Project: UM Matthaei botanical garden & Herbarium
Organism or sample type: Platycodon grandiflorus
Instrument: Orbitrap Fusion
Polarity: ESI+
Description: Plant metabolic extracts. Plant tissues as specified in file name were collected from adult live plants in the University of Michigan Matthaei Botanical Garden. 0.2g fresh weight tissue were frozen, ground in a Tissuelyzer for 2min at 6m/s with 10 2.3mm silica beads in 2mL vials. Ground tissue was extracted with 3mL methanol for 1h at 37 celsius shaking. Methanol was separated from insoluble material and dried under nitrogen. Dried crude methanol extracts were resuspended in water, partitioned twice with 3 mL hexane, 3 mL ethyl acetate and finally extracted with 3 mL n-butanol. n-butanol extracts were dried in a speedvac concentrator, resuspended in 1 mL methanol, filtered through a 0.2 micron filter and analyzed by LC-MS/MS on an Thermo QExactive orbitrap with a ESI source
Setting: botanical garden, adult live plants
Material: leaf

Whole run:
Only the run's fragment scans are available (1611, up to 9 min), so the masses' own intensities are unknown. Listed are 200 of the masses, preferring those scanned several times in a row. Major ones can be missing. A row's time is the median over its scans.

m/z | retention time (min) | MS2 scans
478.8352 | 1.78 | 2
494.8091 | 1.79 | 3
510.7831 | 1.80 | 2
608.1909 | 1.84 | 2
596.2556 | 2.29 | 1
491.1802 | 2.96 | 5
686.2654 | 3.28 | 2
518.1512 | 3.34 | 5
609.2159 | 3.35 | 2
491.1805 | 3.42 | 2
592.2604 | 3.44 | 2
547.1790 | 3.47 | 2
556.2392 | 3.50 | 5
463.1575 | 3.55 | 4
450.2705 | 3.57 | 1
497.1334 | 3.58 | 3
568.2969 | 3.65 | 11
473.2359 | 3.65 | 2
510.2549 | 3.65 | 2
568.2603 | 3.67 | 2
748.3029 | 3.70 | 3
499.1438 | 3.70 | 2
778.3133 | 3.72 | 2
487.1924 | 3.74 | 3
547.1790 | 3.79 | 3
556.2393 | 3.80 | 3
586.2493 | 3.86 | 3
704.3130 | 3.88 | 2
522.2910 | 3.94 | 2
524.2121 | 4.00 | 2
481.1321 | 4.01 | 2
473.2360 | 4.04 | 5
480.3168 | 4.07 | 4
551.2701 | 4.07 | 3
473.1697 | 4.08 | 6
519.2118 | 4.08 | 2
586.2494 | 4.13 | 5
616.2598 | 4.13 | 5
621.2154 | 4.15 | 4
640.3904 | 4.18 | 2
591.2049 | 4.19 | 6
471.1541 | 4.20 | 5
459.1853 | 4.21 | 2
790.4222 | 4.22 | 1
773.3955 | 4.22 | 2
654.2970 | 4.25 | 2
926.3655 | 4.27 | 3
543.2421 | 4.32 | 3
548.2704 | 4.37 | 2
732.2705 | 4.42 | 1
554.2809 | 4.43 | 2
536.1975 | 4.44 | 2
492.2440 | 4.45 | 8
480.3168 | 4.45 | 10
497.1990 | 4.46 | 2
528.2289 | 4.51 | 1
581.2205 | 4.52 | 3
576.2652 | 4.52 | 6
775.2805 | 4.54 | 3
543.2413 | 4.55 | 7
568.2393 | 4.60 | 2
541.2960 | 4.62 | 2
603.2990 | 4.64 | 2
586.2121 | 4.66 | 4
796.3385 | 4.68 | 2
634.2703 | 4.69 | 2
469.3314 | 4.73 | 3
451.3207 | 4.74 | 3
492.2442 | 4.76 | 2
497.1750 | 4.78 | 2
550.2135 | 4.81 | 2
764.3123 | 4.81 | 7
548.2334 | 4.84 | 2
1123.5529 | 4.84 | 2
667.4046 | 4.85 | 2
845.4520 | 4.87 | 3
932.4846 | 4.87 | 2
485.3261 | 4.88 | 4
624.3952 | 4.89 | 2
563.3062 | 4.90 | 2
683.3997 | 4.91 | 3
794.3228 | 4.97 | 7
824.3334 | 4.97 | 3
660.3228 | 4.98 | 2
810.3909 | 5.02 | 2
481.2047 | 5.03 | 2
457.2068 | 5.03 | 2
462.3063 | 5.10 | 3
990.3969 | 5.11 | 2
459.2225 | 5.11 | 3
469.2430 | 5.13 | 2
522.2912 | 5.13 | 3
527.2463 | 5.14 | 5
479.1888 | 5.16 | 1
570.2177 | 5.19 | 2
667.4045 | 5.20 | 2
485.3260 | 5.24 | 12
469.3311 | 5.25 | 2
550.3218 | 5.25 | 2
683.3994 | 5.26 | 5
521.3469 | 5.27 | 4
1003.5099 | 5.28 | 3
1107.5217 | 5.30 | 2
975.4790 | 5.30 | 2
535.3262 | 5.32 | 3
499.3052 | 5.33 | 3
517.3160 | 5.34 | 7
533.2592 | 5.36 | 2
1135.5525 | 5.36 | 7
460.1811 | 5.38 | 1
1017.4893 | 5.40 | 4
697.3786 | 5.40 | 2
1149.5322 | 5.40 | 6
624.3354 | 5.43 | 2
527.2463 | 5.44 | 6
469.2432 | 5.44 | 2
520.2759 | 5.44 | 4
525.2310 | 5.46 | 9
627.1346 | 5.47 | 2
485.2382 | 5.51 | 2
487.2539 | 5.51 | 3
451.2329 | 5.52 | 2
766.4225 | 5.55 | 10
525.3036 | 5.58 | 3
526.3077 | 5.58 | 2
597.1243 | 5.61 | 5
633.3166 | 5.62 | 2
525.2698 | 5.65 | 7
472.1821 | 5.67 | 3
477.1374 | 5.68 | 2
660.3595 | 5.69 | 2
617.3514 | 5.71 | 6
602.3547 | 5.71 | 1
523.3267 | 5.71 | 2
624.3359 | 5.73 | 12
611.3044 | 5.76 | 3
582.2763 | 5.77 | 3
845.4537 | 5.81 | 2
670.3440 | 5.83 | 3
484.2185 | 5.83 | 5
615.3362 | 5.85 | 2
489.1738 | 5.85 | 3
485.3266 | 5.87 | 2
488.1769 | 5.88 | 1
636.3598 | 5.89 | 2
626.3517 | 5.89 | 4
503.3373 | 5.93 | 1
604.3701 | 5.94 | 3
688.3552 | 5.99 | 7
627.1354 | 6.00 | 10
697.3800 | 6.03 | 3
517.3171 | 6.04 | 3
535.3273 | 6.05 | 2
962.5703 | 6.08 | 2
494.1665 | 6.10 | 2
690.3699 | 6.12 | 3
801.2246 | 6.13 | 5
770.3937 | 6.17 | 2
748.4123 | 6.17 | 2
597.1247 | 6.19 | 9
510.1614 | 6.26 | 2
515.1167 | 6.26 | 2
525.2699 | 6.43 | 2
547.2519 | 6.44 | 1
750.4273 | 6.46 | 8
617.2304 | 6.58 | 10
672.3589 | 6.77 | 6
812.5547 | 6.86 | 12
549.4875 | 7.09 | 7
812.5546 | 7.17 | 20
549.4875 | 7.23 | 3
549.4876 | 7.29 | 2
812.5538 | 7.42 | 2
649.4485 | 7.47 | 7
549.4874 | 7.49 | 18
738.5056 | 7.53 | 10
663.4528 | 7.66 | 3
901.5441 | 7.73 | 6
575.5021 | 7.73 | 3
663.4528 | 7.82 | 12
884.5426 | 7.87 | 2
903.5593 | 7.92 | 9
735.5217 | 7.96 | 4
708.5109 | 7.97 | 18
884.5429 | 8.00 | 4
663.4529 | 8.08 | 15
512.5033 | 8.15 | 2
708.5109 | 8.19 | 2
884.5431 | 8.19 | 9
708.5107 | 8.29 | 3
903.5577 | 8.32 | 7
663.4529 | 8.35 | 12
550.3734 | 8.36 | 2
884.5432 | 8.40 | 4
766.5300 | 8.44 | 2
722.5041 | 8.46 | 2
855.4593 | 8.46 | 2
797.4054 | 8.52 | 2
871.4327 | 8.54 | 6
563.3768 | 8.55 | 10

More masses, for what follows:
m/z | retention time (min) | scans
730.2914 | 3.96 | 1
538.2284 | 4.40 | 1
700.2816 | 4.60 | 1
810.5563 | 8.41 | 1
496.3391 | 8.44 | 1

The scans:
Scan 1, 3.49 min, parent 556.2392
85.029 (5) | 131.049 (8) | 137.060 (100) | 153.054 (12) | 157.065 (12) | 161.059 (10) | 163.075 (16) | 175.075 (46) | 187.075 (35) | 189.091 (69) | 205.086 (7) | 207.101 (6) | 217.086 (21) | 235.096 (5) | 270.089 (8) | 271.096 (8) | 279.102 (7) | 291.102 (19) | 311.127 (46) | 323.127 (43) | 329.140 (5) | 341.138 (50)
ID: C26H34O12, [M+NH4]+, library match (level 2). SMILES COc1cc(C(O)C2COC(c3ccc(OC4OC(CO)C(O)C(O)C4O)c(OC)c3)C2CO)ccc1O Isomers are not excluded. (Lignans, neolignans and related compounds / Lignan glycosides).
Peaks: 291.102 C19H15O3+; 279.102 C18H15O3+; 271.096 C16H15O4+; 217.086 C13H13O3+; 207.101 C12H15O3+; 205.086 C12H13O3+; 189.091 C12H13O2+; 187.075 C12H11O2+; 175.075 C11H11O2+; 163.075 C10H11O2+; 157.065 C11H9O+; 153.054 C8H9O3+; 137.060 C8H9O2+

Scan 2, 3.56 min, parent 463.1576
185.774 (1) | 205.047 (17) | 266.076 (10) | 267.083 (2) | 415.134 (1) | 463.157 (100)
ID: Tentatively COc1cc(C(O)C(CO)Oc2c(OC)cc(C(O)C(O)CO)cc2OC)ccc1O (C21H28O10, [M+Na]+). Confidence 0.61.
Structure candidates for C21H28O10 [M+Na]+, most likely first: COc1cc(C(O)C(CO)Oc2c(OC)cc(C(O)C(O)CO)cc2OC)ccc1O: 0.61; not listed: 0.39
Peaks: 463.157 C21H28NaO10+ (precursor); 415.134 C20H24NaO8+; 267.083 C11H16NaO6+; 266.076 C11H15NaO6+•; 205.047 C9H10NaO4+

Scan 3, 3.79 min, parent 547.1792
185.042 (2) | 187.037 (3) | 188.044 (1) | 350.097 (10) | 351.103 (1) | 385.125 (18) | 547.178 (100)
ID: [M+Na]+ of C25H32O12; a weak lead is COc1cc(C(O)C(CO)Oc2ccc(C=CCO)cc2OC2OC(CO)C(O)C(O)C2O)ccc1O or something close to it. Confidence 0.51.
Structure candidates for C25H32O12 [M+Na]+, most likely first: COc1cc(C(O)C(CO)Oc2ccc(C=CCO)cc2OC2OC(CO)C(O)C(O)C2O)ccc1O: 0.16; COc1cc(C(O)C(O)COc2ccc(C=COC3OC(CO)C(O)C(O)C3O)cc2OC)ccc1O: 0.09; not listed: 0.75
Peaks: 547.178 C25H32NaO12+ (precursor); 385.125 C19H22NaO7+; 350.097 C15H19NaO8+•; 187.037 C9H8NaO3+; 185.042 C6H10NaO5+

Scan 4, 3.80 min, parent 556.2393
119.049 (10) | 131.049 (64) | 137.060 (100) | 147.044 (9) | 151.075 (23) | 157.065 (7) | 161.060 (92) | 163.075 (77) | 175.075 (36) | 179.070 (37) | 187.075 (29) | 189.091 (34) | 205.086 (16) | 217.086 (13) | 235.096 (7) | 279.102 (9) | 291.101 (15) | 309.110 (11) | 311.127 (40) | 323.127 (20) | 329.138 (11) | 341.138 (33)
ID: [M+NH4]+ of C26H34O12; a weak lead is COc1cc(C(OC2OC(CO)C(O)C(O)C2O)C(CO)Oc2ccc(C=CCO)cc2OC)ccc1O or something close to it. Confidence 0.53.
Peaks: 329.138 C19H21O5+; 291.101 C19H15O3+; 279.102 C18H15O3+; 235.096 C13H15O4+; 217.086 C13H13O3+; 205.086 C12H13O3+; 189.091 C12H13O2+; 187.075 C12H11O2+; 179.070 C10H11O3+; 175.075 C11H11O2+; 163.075 C10H11O2+; 161.060 C10H9O2+; 157.065 C11H9O+; 151.075 C9H11O2+; 147.044 C9H7O2+; 137.060 C8H9O2+; 131.049 C9H7O+; 119.049 C8H7O+

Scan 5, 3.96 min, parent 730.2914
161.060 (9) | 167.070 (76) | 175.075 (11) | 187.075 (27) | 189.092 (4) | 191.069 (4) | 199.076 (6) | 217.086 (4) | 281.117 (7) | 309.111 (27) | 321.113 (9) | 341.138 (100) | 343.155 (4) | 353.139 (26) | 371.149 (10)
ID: [M+NH4]+ of C33H44O17; a weak lead is COc1cc(C2Oc3c(OC)cc(C=CCOC4OC(CO)C(O)C(O)C4O)cc3C2CO)cc(OC)c1OC1OC(CO)C(O)C(O)C1O or something close to it. Confidence 0.51. Class: 2-arylbenzofuran flavonoids.
Structure candidates for C33H44O17 [M+NH4]+, most likely first: COc1cc(C2Oc3c(OC)cc(C=CCOC4OC(CO)C(O)C(O)C4O)cc3C2CO)cc(OC)c1OC1OC(CO)C(O)C(O)C1O: 0.24; not listed: 0.76
Peaks: 371.149 C21H23O6+; 353.139 C21H21O5+; 343.155 C20H23O5+; 341.138 C20H21O5+; 321.113 C20H17O4+; 309.111 C19H17O4+; 281.117 C18H17O3+; 217.086 C13H13O3+; 199.076 C13H11O2+; 191.069 C11H11O3+; 189.092 C12H13O2+; 187.075 C12H11O2+; 175.075 C11H11O2+; 167.070 C9H11O3+; 161.060 C10H9O2+

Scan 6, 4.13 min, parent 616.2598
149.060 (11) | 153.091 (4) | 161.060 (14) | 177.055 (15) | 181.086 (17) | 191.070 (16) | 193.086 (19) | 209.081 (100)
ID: [M+NH4]+ of C28H38O14; a weak lead is COc1cc(C=CCO)cc(OC)c1OC(CO)C(O)c1cc(OC)c(OC2OC(CO)C(O)C(O)C2O)c(OC)c1 or something close to it. Confidence 0.52. Class: Lignan glycosides.
Structure candidates for C28H38O14 [M+NH4]+, most likely first: COc1cc(C=CCO)cc(OC)c1OC(CO)C(O)c1cc(OC)c(OC2OC(CO)C(O)C(O)C2O)c(OC)c1: 0.11; COc1cc(C(O)C(COC2OC(CO)C(O)C(O)C2O)Oc2c(OC)cc(C=CCO)cc2OC)cc(OC)c1O: 0.09; COc1cc(C(O)C(CO)Oc2c(OC)cc(C=CCOC3OC(CO)C(O)C(O)C3O)cc2OC)cc(OC)c1O: 0.04; COc1cc(C(O)C(COC2C(O)OC(CO)C(O)C2O)Oc2c(OC)cc(C=CCO)cc2OC)cc(OC)c1O: 0.03; not listed: 0.73
Peaks: 209.081 C11H13O4+; 193.086 C11H13O3+; 191.070 C11H11O3+; 181.086 C10H13O3+; 177.055 C10H9O3+; 161.060 C10H9O2+; 153.091 C9H13O2+; 149.060 C9H9O2+

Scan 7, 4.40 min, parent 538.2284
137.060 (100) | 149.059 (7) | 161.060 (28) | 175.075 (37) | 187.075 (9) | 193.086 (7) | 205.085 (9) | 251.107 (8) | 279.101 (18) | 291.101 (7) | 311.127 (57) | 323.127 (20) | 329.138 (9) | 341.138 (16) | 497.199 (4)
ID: [M+NH4]+ of C26H32O11; a weak lead is COc1cc(C2Oc3c(OC)cc(C=CCO)cc3C2COC2OC(CO)C(O)C(O)C2O)ccc1O or something close to it. Confidence 0.51. Class: 2-arylbenzofuran flavonoids.
Peaks: 497.199 C24H33O11+; 341.138 C20H21O5+; 329.138 C19H21O5+; 311.127 C19H19O4+; 291.101 C19H15O3+; 279.101 C18H15O3+; 251.107 C17H15O2+; 205.085 C12H13O3+; 193.086 C11H13O3+; 187.075 C12H11O2+; 175.075 C11H11O2+; 161.060 C10H9O2+; 149.059 C9H9O2+; 137.060 C8H9O2+

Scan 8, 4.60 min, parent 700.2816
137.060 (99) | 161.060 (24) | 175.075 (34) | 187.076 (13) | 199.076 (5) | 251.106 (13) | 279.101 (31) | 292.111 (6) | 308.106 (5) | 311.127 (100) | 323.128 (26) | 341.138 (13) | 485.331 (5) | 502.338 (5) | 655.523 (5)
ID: [M+NH4]+ of C32H42O16; a weak lead is COc1cc(C2Oc3c(OC)cc(C=CCOC4OC(CO)C(O)C(O)C4O)cc3C2CO)ccc1OC1OC(CO)C(O)C(O)C1O or something close to it. Confidence 0.53. Class: 2-arylbenzofuran flavonoids.
Peaks: 341.138 C20H21O5+; 323.128 C20H19O4+; 311.127 C19H19O4+; 308.106 C22H14NO+; 292.111 C22H14N+; 279.101 C18H15O3+; 251.106 C17H15O2+; 199.076 C13H11O2+; 187.076 C12H11O2+; 175.075 C11H11O2+; 161.060 C10H9O2+; 137.060 C8H9O2+

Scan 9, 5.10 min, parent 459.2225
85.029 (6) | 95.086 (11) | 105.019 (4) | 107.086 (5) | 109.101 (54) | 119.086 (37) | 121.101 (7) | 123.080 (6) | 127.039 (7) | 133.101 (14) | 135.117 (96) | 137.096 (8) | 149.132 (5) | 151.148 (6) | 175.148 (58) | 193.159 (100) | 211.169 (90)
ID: [M+H]+ of C22H34O10; a weak lead is CC1=CC(=O)CC(C)(C)C1CCC(C)OC1OC(COC(=O)CC(=O)O)C(O)C(O)C1O or something close to it. Confidence 0.70. Class: Fatty Acyls.
Peaks: 211.169 C13H23O2+; 193.159 C13H21O+; 175.148 C13H19+; 151.148 C11H19+; 149.132 C11H17+; 137.096 C9H13O+; 135.117 C10H15+; 133.101 C10H13+; 127.039 C6H7O3+; 123.080 C8H11O+; 121.101 C9H13+; 119.086 C9H11+; 109.101 C8H13+; 107.086 C8H11+; 105.019 C3H5O4+; 95.086 C7H11+; 85.029 C4H5O2+

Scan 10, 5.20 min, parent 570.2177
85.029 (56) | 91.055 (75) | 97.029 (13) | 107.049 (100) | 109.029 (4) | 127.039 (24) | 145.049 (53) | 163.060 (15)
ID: [M+NH4]+ of C26H32O13; a weak lead is O=C(OCc1ccccc1)c1ccccc1OC1OC(COC2OC(CO)C(O)C(O)C2O)C(O)C(O)C1O or something close to it. Confidence 0.52.
Structure candidates for C26H32O13 [M+NH4]+, most likely first: O=C(OCc1ccccc1)c1ccccc1OC1OC(COC2OC(CO)C(O)C(O)C2O)C(O)C(O)C1O: 0.18; not listed: 0.82
Peaks: 163.060 C6H11O5+; 145.049 C6H9O4+; 127.039 C6H7O3+; 109.029 C6H5O2+; 107.049 C7H7O+; 97.029 C5H5O2+; 91.055 C7H7+; 85.029 C4H5O2+

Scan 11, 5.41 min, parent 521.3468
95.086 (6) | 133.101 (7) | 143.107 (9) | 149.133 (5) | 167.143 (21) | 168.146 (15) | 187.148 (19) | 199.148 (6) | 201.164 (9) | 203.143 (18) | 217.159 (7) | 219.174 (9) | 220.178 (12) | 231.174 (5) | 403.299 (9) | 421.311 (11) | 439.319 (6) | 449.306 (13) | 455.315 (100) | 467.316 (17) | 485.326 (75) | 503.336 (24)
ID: [M+H]+ of C30H48O7. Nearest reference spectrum Platicodigenin, CC1(C)CCC2(C(=O)O)C(O)CC3(C)C(=CCC4C5(C)CC(O)C(O)C(CO)(CO)C5CCC43C)C2C1; the fit is partial, so an isomer is as likely. Class: Prenol lipids.
Peaks: 503.336 C30H47O6+; 485.326 C30H45O5+; 467.316 C30H43O4+; 455.315 C29H43O4+; 449.306 C30H41O3+; 439.319 C29H43O3+; 421.311 C29H41O2+; 403.299 C29H39O+; 231.174 C16H23O+; 217.159 C15H21O+; 203.143 C14H19O+; 201.164 C15H21+; 199.148 C15H19+; 187.148 C14H19+

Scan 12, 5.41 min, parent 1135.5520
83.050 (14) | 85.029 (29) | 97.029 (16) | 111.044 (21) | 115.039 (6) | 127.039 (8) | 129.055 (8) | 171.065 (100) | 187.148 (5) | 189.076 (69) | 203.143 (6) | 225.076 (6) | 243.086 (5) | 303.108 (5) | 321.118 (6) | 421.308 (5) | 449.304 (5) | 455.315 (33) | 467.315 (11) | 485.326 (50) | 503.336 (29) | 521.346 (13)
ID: [M+H]+ of C54H86O25; a weak lead is CC(=O)OC1C(O)C(OC2C(OC(=O)C34CCC(C)(C)CC3C3=CCC5C6(C)CC(O)C(OC7OC(CO)C(O)C(O)C7O)C(CO)(CO)C6CCC5(C)C3(C)CC4O)OCC(O)C2O)OC(C)C1OC1OCC(O)C(O)C1O or something close to it. Confidence 0.52. Class: Prenol lipids.
Peaks: 503.336 C30H47O6+; 485.326 C30H45O5+; 467.315 C30H43O4+; 455.315 C29H43O4+; 449.304 C30H41O3+; 421.308 C29H41O2+; 321.118 C13H21O9+; 303.108 C13H19O8+; 243.086 C11H15O6+; 225.076 C11H13O5+; 203.143 C14H19O+; 189.076 C8H13O5+; 187.148 C14H19+; 171.065 C8H11O4+; 129.055 C6H9O3+; 127.039 C6H7O3+; 115.039 C5H7O3+; 111.044 C6H7O2+; 97.029 C5H5O2+; 85.029 C4H5O2+; 83.050 C5H7O+

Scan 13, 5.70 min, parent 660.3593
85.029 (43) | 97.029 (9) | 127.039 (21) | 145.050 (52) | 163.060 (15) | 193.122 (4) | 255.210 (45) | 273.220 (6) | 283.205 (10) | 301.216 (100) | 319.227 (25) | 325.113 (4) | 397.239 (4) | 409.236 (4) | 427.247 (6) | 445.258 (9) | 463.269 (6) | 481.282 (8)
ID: [M+NH4]+ of C32H50O13; a weak lead is Steviolbioside, C=C1CC23CCC4C(C)(C(=O)O)CCCC4(C)C2CCC1(OC1OC(CO)C(O)C(O)C1OC1OC(CO)C(O)C(O)C1O)C3 or something close to it. Confidence 0.69.
Structure candidates for C32H50O13 [M+NH4]+, most likely first: Steviolbioside, C=C1CC23CCC4C(C)(C(=O)O)CCCC4(C)C2CCC1(OC1OC(CO)C(O)C(O)C1OC1OC(CO)C(O)C(O)C1O)C3: 0.16; not listed: 0.84
Peaks: 463.269 C26H39O7+; 325.113 C12H21O10+; 319.227 C20H31O3+; 301.216 C20H29O2+; 283.205 C20H27O+; 273.220 C19H29O+; 255.210 C19H27+; 193.122 C12H17O2+; 163.060 C6H11O5+; 145.050 C6H9O4+; 127.039 C6H7O3+; 97.029 C5H5O2+; 85.029 C4H5O2+

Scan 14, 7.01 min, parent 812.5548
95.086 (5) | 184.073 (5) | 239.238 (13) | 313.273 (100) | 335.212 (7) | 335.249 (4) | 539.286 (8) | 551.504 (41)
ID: Level 3: SQDG 16:0_16:0 | C41H78O12S | [M+NH4]+.
Peaks: 551.504 C35H67O4+; 539.286 C25H47O10S+; 313.273 C19H37O3+; 239.238 C16H31O+; 95.086 C7H11+

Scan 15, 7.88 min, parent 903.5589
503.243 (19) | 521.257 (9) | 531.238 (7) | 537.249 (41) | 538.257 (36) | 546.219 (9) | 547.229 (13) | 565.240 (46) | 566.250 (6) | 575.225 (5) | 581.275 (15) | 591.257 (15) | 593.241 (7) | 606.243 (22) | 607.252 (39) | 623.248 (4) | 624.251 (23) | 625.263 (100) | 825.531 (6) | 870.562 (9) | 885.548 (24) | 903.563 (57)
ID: [M+H]+ of C55H74N4O7; a weak lead is C=Cc1c(C)c2cc3nc(c4c5nc(cc6[nH]c(cc1[nH]2)c(C)c6CC)C(C)=C5C(=O)OC4(O)C(=O)OC)C(CCC(=O)OCC=C(C)CCCC(C)CCCC(C)CCCC(C)C)C3C or something close to it. Confidence 0.61. Class: Tetrapyrroles and derivatives.
Peaks: 903.563 C55H75N4O7+ (precursor); 885.548 C55H73N4O6+; 825.531 C53H69N4O4+; 625.263 C35H37N4O7+; 623.248 C35H35N4O7+; 607.252 C35H35N4O6+; 593.241 C34H33N4O6+; 581.275 C34H37N4O5+; 547.229 C30H33N3O7+•; 537.249 C32H33N4O4+; 521.257 C32H33N4O3+

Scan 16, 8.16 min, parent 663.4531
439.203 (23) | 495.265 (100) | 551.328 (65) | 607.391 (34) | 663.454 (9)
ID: Level 2: Tris(2,4-di-tert-butylphenyl)phosphate | C42H63O4P | [M+H]+ | CC(C)(C)c1ccc(OP(=O)(Oc2ccc(C(C)(C)C)cc2C(C)(C)C)Oc2ccc(C(C)(C)C)cc2C(C)(C)C)c(C(C)(C)C)c1. Class: Organic acids and derivatives / Organic phosphoric acids and derivatives.
Peaks: 663.454 C42H64O4P+ (precursor); 607.391 C38H56O4P+; 551.328 C34H48O4P+; 495.265 C30H40O4P+; 439.203 C26H32O4P+

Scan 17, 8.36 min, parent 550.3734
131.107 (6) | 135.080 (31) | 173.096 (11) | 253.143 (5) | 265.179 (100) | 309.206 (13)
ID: Tentatively CCCCOCCOCC(O)COc1ccc(C(C)(C)c2ccc(OCC(O)COCCCC)cc2)cc1 (C31H48O7, [M+NH4]+). Confidence 0.65. Class: Benzene and substituted derivatives.
Structure candidates for C31H48O7 [M+NH4]+, most likely first: CCCCOCCOCC(O)COc1ccc(C(C)(C)c2ccc(OCC(O)COCCCC)cc2)cc1: 0.65; CC(C)COCCOCC(O)COc1ccc(C(C)(C)c2ccc(OCC(O)COCC(C)C)cc2)cc1 (in silico): 0.03; not listed: 0.32
Peaks: 309.206 C18H29O4+; 265.179 C16H25O3+; 253.143 C14H21O4+; 173.096 C12H13O+; 135.080 C9H11O+; 131.107 C7H15O2+

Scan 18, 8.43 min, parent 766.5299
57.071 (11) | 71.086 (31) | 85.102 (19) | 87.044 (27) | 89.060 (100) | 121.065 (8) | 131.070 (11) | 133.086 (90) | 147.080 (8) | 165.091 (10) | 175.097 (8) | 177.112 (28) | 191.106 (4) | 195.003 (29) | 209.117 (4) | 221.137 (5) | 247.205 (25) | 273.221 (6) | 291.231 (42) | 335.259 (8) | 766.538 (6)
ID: [M+NH4]+ of C39H72O13; a weak lead is CCCCCCCCCc1ccc(OCCOCCOCCOCCOCCOCCOCCOCCOCCOCCOCCOCCO)cc1 or something close to it. Confidence 0.52.
Structure candidates for C39H72O13 [M+NH4]+, most likely first: CCCCCCCCCc1ccc(OCCOCCOCCOCCOCCOCCOCCOCCOCCOCCOCCOCCO)cc1: 0.33; CCCCCCC(C)(C)c1ccc(OCCOCCOCCOCCOCCOCCOCCOCCOCCOCCOCCOCCO)cc1: 0.04; not listed: 0.63
Peaks: 766.538 C39H76NO13+ (precursor); 335.259 C21H35O3+; 291.231 C19H31O2+; 273.221 C19H29O+; 247.205 C17H27O+; 221.137 C10H21O5+; 209.117 C12H17O3+; 191.106 C12H15O2+; 177.112 C8H17O4+; 175.097 C8H15O4+; 165.091 C10H13O2+; 147.080 C10H11O+; 133.086 C6H13O3+; 131.070 C6H11O3+; 121.065 C8H9O+; 89.060 C4H9O2+; 87.044 C4H7O2+; 85.102 C6H13+; 71.086 C5H11+; 57.071 C4H9+

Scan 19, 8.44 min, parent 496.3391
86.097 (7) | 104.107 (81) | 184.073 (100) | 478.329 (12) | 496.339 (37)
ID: lysophosphatidylcholine; LPC 16:0; C24H50NO7P; [M+H]+.
Peaks: 496.339 C24H51NO7P+ (precursor); 478.329 C24H49NO6P+; 184.073 C5H15NO4P+; 104.107 C5H14NO+; 86.097 C5H12N+

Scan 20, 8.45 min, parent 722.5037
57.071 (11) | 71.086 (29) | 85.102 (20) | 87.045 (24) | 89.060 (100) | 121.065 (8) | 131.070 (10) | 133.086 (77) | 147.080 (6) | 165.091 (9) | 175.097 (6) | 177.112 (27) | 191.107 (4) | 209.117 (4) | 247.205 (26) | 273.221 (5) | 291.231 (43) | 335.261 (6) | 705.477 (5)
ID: [M+NH4]+ of C37H68O12; a weak lead is CCCCCCCCCc1ccc(OCCOCCOCCOCCOCCOCCOCCOCCOCCOCCOCCO)cc1 or something close to it. Confidence 0.52. Class: Phenol ethers.
Structure candidates for C37H68O12 [M+NH4]+, most likely first: CCCCCCCCCc1ccc(OCCOCCOCCOCCOCCOCCOCCOCCOCCOCCOCCO)cc1: 0.37; CCCCCCC(C)(C)c1ccc(OCCOCCOCCOCCOCCOCCOCCOCCOCCOCCOCCO)cc1: 0.11; CCC(C)CCC(CC)c1ccc(OCCOCCOCCOCCOCCOCCOCCOCCOCCOCCOCCO)cc1: 0.06; not listed: 0.46
Peaks: 705.477 C37H69O12+; 291.231 C19H31O2+; 273.221 C19H29O+; 247.205 C17H27O+; 209.117 C12H17O3+; 191.107 C12H15O2+; 177.112 C8H17O4+; 175.097 C8H15O4+; 165.091 C10H13O2+; 147.080 C10H11O+; 133.086 C6H13O3+; 131.070 C6H11O3+; 121.065 C8H9O+; 89.060 C4H9O2+; 87.045 C4H7O2+; 85.102 C6H13+; 71.086 C5H11+; 57.071 C4H9+

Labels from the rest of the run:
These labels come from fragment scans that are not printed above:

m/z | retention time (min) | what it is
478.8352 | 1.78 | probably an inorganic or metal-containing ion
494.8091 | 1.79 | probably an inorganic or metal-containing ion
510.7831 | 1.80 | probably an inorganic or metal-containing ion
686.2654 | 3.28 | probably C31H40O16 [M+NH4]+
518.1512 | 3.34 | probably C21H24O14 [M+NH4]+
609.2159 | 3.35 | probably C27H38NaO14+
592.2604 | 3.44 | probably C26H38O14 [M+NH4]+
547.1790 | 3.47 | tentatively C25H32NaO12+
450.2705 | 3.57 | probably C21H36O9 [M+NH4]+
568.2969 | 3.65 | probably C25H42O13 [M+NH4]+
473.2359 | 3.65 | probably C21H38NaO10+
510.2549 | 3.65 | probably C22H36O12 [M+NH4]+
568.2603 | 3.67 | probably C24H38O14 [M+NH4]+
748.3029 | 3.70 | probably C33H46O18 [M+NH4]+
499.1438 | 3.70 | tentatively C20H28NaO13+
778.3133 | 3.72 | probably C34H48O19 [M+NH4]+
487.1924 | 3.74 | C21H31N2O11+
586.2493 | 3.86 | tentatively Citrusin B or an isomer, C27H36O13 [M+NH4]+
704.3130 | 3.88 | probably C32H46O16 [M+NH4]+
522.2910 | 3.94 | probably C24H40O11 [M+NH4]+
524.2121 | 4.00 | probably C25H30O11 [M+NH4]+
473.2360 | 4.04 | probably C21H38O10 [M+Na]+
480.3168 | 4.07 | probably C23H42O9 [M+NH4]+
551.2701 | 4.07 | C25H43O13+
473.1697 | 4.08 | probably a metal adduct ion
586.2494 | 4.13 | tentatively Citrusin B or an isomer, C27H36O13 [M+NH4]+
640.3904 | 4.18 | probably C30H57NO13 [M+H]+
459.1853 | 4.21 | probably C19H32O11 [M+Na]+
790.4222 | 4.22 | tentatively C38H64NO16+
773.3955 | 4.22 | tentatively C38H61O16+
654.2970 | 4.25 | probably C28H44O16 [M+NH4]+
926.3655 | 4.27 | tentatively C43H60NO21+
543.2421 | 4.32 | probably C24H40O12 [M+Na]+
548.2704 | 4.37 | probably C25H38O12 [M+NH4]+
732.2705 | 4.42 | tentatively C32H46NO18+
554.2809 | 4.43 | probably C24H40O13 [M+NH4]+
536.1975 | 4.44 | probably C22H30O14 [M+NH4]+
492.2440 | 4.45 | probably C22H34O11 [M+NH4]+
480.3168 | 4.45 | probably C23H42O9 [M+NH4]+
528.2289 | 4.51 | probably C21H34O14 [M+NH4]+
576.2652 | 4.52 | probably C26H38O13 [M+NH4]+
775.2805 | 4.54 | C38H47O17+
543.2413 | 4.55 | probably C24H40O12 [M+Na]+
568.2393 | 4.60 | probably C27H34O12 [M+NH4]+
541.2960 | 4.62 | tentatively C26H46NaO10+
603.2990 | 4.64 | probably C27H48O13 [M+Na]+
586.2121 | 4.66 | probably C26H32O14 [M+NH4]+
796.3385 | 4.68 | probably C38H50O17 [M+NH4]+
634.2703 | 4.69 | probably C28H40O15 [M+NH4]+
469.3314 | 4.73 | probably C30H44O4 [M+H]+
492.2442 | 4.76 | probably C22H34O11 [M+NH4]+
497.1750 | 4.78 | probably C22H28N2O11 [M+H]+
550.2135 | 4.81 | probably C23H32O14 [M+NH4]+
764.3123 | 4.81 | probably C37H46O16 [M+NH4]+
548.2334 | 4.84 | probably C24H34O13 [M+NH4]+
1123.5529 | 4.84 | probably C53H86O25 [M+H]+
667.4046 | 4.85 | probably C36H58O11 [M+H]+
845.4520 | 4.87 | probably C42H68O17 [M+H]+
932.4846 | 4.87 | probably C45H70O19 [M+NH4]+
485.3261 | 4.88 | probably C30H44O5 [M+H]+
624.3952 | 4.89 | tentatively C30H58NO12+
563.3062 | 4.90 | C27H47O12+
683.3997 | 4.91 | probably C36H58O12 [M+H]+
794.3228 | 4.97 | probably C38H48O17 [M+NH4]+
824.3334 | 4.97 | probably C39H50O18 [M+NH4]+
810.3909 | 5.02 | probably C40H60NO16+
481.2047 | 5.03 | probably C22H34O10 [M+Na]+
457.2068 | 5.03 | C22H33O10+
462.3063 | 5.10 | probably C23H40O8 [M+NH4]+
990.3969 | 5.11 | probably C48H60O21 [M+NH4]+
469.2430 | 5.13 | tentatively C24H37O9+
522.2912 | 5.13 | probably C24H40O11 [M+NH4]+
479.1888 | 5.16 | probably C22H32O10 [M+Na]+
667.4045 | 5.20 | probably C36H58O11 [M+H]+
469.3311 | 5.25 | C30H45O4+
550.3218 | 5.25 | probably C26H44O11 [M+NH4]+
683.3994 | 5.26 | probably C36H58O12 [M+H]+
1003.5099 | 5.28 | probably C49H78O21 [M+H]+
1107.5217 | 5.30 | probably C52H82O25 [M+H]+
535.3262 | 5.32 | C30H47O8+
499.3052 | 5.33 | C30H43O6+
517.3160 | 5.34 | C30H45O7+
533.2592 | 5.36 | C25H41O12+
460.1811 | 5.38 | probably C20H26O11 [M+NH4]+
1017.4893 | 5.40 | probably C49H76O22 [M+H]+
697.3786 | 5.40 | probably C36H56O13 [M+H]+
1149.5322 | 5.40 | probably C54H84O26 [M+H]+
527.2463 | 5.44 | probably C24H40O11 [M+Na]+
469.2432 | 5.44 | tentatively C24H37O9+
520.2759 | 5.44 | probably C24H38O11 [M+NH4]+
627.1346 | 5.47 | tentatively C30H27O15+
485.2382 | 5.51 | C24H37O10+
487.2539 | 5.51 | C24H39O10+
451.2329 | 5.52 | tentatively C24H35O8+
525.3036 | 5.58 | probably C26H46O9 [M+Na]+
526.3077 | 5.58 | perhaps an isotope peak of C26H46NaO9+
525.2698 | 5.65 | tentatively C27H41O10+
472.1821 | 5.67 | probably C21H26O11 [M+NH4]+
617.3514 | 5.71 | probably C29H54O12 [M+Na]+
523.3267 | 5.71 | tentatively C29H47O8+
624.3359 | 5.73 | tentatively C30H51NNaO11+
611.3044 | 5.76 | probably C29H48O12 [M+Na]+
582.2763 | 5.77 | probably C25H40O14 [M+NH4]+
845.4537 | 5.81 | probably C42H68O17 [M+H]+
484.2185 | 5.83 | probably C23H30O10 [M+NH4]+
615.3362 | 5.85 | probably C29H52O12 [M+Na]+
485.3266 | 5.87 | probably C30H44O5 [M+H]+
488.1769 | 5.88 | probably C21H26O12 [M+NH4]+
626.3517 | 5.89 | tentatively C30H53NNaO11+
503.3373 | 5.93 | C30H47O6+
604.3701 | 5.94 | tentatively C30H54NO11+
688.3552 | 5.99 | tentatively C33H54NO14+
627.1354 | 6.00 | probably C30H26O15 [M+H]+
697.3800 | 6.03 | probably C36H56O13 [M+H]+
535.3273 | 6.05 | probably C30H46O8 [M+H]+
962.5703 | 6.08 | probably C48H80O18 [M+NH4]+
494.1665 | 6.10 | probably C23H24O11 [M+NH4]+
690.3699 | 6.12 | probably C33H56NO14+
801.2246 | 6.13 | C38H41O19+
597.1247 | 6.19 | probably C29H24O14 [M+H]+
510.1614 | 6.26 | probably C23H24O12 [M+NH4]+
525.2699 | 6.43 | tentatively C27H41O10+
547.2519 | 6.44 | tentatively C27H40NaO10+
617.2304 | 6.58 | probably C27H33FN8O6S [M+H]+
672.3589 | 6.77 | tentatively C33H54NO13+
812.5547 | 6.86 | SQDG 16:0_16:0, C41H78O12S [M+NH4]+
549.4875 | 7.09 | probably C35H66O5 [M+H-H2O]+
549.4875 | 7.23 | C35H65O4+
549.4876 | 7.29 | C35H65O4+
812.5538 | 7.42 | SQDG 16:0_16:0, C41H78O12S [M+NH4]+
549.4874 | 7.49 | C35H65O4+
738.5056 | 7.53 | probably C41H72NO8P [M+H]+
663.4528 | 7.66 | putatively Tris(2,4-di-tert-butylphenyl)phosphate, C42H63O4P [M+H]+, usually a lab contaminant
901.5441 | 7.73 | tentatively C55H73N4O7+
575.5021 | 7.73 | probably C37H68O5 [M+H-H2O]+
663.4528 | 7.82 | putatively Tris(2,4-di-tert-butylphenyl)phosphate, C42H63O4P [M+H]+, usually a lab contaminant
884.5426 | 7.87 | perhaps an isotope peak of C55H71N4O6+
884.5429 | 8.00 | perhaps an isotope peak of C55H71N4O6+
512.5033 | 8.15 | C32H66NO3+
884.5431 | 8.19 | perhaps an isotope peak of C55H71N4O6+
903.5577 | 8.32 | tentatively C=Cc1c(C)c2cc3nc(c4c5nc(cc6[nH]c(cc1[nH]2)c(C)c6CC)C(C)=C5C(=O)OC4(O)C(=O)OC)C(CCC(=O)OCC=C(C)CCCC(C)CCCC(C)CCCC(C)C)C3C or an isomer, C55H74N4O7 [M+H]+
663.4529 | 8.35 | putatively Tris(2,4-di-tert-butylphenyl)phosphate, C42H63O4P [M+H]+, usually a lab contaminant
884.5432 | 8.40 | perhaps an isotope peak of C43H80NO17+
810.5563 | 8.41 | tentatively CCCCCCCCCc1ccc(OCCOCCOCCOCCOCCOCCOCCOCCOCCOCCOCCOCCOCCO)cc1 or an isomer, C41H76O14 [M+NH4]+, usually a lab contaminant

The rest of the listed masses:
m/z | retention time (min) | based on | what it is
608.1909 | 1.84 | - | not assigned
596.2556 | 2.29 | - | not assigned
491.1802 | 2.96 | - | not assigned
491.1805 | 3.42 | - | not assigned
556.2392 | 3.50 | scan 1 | putatively COc1cc(C(O)C2COC(c3ccc(OC4OC(CO)C(O)C(O)C4O)c(OC)c3)C2CO)ccc1O or an isomer, C26H34O12 [M+NH4]+
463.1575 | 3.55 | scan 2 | tentatively COc1cc(C(O)C(CO)Oc2c(OC)cc(C(O)C(O)CO)cc2OC)ccc1O, C21H28O10 [M+Na]+
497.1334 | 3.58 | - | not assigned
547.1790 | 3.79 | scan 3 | tentatively COc1cc(C(O)C(CO)Oc2ccc(C=CCO)cc2OC2OC(CO)C(O)C(O)C2O)ccc1O or an isomer, C25H32O12 [M+Na]+
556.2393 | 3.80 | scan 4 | tentatively COc1cc(C(OC2OC(CO)C(O)C(O)C2O)C(CO)Oc2ccc(C=CCO)cc2OC)ccc1O or an isomer, C26H34O12 [M+NH4]+
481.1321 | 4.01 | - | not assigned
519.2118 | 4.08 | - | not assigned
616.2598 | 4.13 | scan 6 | tentatively COc1cc(C=CCO)cc(OC)c1OC(CO)C(O)c1cc(OC)c(OC2OC(CO)C(O)C(O)C2O)c(OC)c1 or an isomer, C28H38O14 [M+NH4]+
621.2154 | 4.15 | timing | probably [M+Na]+ of the molecule that gives 616.2598 (C28H38O14)
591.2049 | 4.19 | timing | probably [M+Na]+ of the molecule that gives 586.2494 (tentatively Citrusin B or an isomer)
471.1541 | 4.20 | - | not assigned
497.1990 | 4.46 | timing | probably [M+Na]+ of the molecule that gives 492.2440 (C22H34O11)
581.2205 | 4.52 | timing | probably [M+Na]+ of the molecule that gives 576.2652 (C26H38O13)
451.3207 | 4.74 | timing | probably [M+H-H2O]+ of the molecule that gives 469.3314 (C30H44O4)
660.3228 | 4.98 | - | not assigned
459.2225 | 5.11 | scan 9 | tentatively CC1=CC(=O)CC(C)(C)C1CCC(C)OC1OC(COC(=O)CC(=O)O)C(O)C(O)C1O or an isomer, C22H34O10 [M+H]+
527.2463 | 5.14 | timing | probably [M+Na]+ of the molecule that gives 522.2912 (C24H40O11)
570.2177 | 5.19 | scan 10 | tentatively O=C(OCc1ccccc1)c1ccccc1OC1OC(COC2OC(CO)C(O)C(O)C2O)C(O)C(O)C1O or an isomer, C26H32O13 [M+NH4]+
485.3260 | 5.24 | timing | probably [M+H-2H2O]+ of the molecule that gives 521.3469 (tentatively Platicodigenin or an isomer)
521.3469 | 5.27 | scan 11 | tentatively Platicodigenin or an isomer, C30H48O7 [M+H]+
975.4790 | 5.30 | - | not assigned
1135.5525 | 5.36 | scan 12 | tentatively CC(=O)OC1C(O)C(OC2C(OC(=O)C34CCC(C)(C)CC3C3=CCC5C6(C)CC(O)C(OC7OC(CO)C(O)C(O)C7O)C(CO)(CO)C6CCC5(C)C3(C)CC4O)OCC(O)C2O)OC(C)C1OC1OCC(O)C(O)C1O or an isomer, C54H86O25 [M+H]+
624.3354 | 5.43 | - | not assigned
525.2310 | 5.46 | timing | probably [M+Na]+ of the molecule that gives 520.2759 (C24H38O11)
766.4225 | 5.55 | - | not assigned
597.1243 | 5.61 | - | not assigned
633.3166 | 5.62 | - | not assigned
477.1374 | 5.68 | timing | probably [M+Na]+ of the molecule that gives 472.1821 (C21H26O11)
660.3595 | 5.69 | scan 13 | tentatively Steviolbioside or an isomer, C32H50O13 [M+NH4]+
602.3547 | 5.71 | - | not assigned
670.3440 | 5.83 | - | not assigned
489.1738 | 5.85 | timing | probably [M+Na]+ of the molecule that gives 484.2185 (C23H30O10)
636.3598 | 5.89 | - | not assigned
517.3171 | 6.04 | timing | probably [M+H-H2O]+ of the molecule that gives 535.3273 (C30H46O8)
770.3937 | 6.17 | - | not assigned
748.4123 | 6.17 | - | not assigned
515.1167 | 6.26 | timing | probably [M+Na]+ of the molecule that gives 510.1614 (C23H24O12)
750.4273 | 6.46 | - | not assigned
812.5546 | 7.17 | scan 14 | SQDG 16:0_16:0, C41H78O12S [M+NH4]+
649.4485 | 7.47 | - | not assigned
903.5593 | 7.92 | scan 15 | tentatively C=Cc1c(C)c2cc3nc(c4c5nc(cc6[nH]c(cc1[nH]2)c(C)c6CC)C(C)=C5C(=O)OC4(O)C(=O)OC)C(CCC(=O)OCC=C(C)CCCC(C)CCCC(C)CCCC(C)C)C3C or an isomer, C55H74N4O7 [M+H]+
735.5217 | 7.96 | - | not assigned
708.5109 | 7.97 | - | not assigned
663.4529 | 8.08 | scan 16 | putatively Tris(2,4-di-tert-butylphenyl)phosphate, C42H63O4P [M+H]+, usually a lab contaminant
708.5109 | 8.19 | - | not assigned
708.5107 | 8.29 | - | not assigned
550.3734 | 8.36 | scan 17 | tentatively CCCCOCCOCC(O)COc1ccc(C(C)(C)c2ccc(OCC(O)COCCCC)cc2)cc1, C31H48O7 [M+NH4]+, usually a lab contaminant
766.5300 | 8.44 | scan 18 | tentatively CCCCCCCCCc1ccc(OCCOCCOCCOCCOCCOCCOCCOCCOCCOCCOCCOCCO)cc1 or an isomer, C39H72O13 [M+NH4]+, usually a lab contaminant
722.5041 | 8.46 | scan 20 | tentatively CCCCCCCCCc1ccc(OCCOCCOCCOCCOCCOCCOCCOCCOCCOCCOCCO)cc1 or an isomer, C37H68O12 [M+NH4]+, usually a lab contaminant
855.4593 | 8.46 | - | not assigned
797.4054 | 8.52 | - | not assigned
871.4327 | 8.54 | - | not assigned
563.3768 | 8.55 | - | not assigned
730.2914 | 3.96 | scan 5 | tentatively COc1cc(C2Oc3c(OC)cc(C=CCOC4OC(CO)C(O)C(O)C4O)cc3C2CO)cc(OC)c1OC1OC(CO)C(O)C(O)C1O or an isomer, C33H44O17 [M+NH4]+
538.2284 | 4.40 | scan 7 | tentatively COc1cc(C2Oc3c(OC)cc(C=CCO)cc3C2COC2OC(CO)C(O)C(O)C2O)ccc1O or an isomer, C26H32O11 [M+NH4]+
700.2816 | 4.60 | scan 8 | tentatively COc1cc(C2Oc3c(OC)cc(C=CCOC4OC(CO)C(O)C(O)C4O)cc3C2CO)ccc1OC1OC(CO)C(O)C(O)C1O or an isomer, C32H42O16 [M+NH4]+
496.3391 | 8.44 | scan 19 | LPC 16:0, C24H50NO7P [M+H]+

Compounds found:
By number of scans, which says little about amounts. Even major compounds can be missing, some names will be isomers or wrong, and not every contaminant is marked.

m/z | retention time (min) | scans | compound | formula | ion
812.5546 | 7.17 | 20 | SQDG 16:0_16:0 | C41H78O12S | [M+NH4]+
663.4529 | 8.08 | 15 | putatively Tris(2,4-di-tert-butylphenyl)phosphate, usually a lab contaminant | C42H63O4P | [M+H]+
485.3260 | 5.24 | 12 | tentatively Platicodigenin or an isomer | C30H48O7 | probably [M+H-2H2O]+
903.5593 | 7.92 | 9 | tentatively C=Cc1c(C)c2cc3nc(c4c5nc(cc6[nH]c(cc1[nH]2)c(C)c6CC)C(C)=C5C(=O)OC4(O)C(=O)OC)C(CCC(=O)OCC=C(C)CCCC(C)CCCC(C)CCCC(C)C)C3C or an isomer | C55H74N4O7 | [M+H]+
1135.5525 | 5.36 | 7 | tentatively CC(=O)OC1C(O)C(OC2C(OC(=O)C34CCC(C)(C)CC3C3=CCC5C6(C)CC(O)C(OC7OC(CO)C(O)C(O)C7O)C(CO)(CO)C6CCC5(C)C3(C)CC4O)OCC(O)C2O)OC(C)C1OC1OCC(O)C(O)C1O or an isomer | C54H86O25 | [M+H]+
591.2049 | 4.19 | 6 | tentatively Citrusin B or an isomer | C27H36O13 | probably [M+Na]+
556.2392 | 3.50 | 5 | putatively COc1cc(C(O)C2COC(c3ccc(OC4OC(CO)C(O)C(O)C4O)c(OC)c3)C2CO)ccc1O or an isomer | C26H34O12 | [M+NH4]+
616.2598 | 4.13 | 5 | tentatively COc1cc(C=CCO)cc(OC)c1OC(CO)C(O)c1cc(OC)c(OC2OC(CO)C(O)C(O)C2O)c(OC)c1 or an isomer | C28H38O14 | [M+NH4]+
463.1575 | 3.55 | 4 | tentatively COc1cc(C(O)C(CO)Oc2c(OC)cc(C(O)C(O)CO)cc2OC)ccc1O | C21H28O10 | [M+Na]+
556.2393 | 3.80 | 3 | tentatively COc1cc(C(OC2OC(CO)C(O)C(O)C2O)C(CO)Oc2ccc(C=CCO)cc2OC)ccc1O or an isomer | C26H34O12 | [M+NH4]+
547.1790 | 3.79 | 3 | tentatively COc1cc(C(O)C(CO)Oc2ccc(C=CCO)cc2OC2OC(CO)C(O)C(O)C2O)ccc1O or an isomer | C25H32O12 | [M+Na]+
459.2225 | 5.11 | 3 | tentatively CC1=CC(=O)CC(C)(C)C1CCC(C)OC1OC(COC(=O)CC(=O)O)C(O)C(O)C1O or an isomer | C22H34O10 | [M+H]+
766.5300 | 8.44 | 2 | tentatively CCCCCCCCCc1ccc(OCCOCCOCCOCCOCCOCCOCCOCCOCCOCCOCCOCCO)cc1 or an isomer, usually a lab contaminant | C39H72O13 | [M+NH4]+
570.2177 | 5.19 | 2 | tentatively O=C(OCc1ccccc1)c1ccccc1OC1OC(COC2OC(CO)C(O)C(O)C2O)C(O)C(O)C1O or an isomer | C26H32O13 | [M+NH4]+
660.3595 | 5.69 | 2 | tentatively Steviolbioside or an isomer | C32H50O13 | [M+NH4]+
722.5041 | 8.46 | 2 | tentatively CCCCCCCCCc1ccc(OCCOCCOCCOCCOCCOCCOCCOCCOCCOCCOCCO)cc1 or an isomer, usually a lab contaminant | C37H68O12 | [M+NH4]+
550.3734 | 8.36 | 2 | tentatively CCCCOCCOCC(O)COc1ccc(C(C)(C)c2ccc(OCC(O)COCCCC)cc2)cc1, usually a lab contaminant | C31H48O7 | [M+NH4]+
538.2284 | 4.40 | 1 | tentatively COc1cc(C2Oc3c(OC)cc(C=CCO)cc3C2COC2OC(CO)C(O)C(O)C2O)ccc1O or an isomer | C26H32O11 | [M+NH4]+
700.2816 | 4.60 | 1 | tentatively COc1cc(C2Oc3c(OC)cc(C=CCOC4OC(CO)C(O)C(O)C4O)cc3C2CO)ccc1OC1OC(CO)C(O)C(O)C1O or an isomer | C32H42O16 | [M+NH4]+
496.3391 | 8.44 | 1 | LPC 16:0 | C24H50NO7P | [M+H]+
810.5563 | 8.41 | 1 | tentatively CCCCCCCCCc1ccc(OCCOCCOCCOCCOCCOCCOCCOCCOCCOCCOCCOCCOCCO)cc1 or an isomer, usually a lab contaminant | C41H76O14 | [M+NH4]+
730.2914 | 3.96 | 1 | tentatively COc1cc(C2Oc3c(OC)cc(C=CCOC4OC(CO)C(O)C(O)C4O)cc3C2CO)cc(OC)c1OC1OC(CO)C(O)C(O)C1O or an isomer | C33H44O17 | [M+NH4]+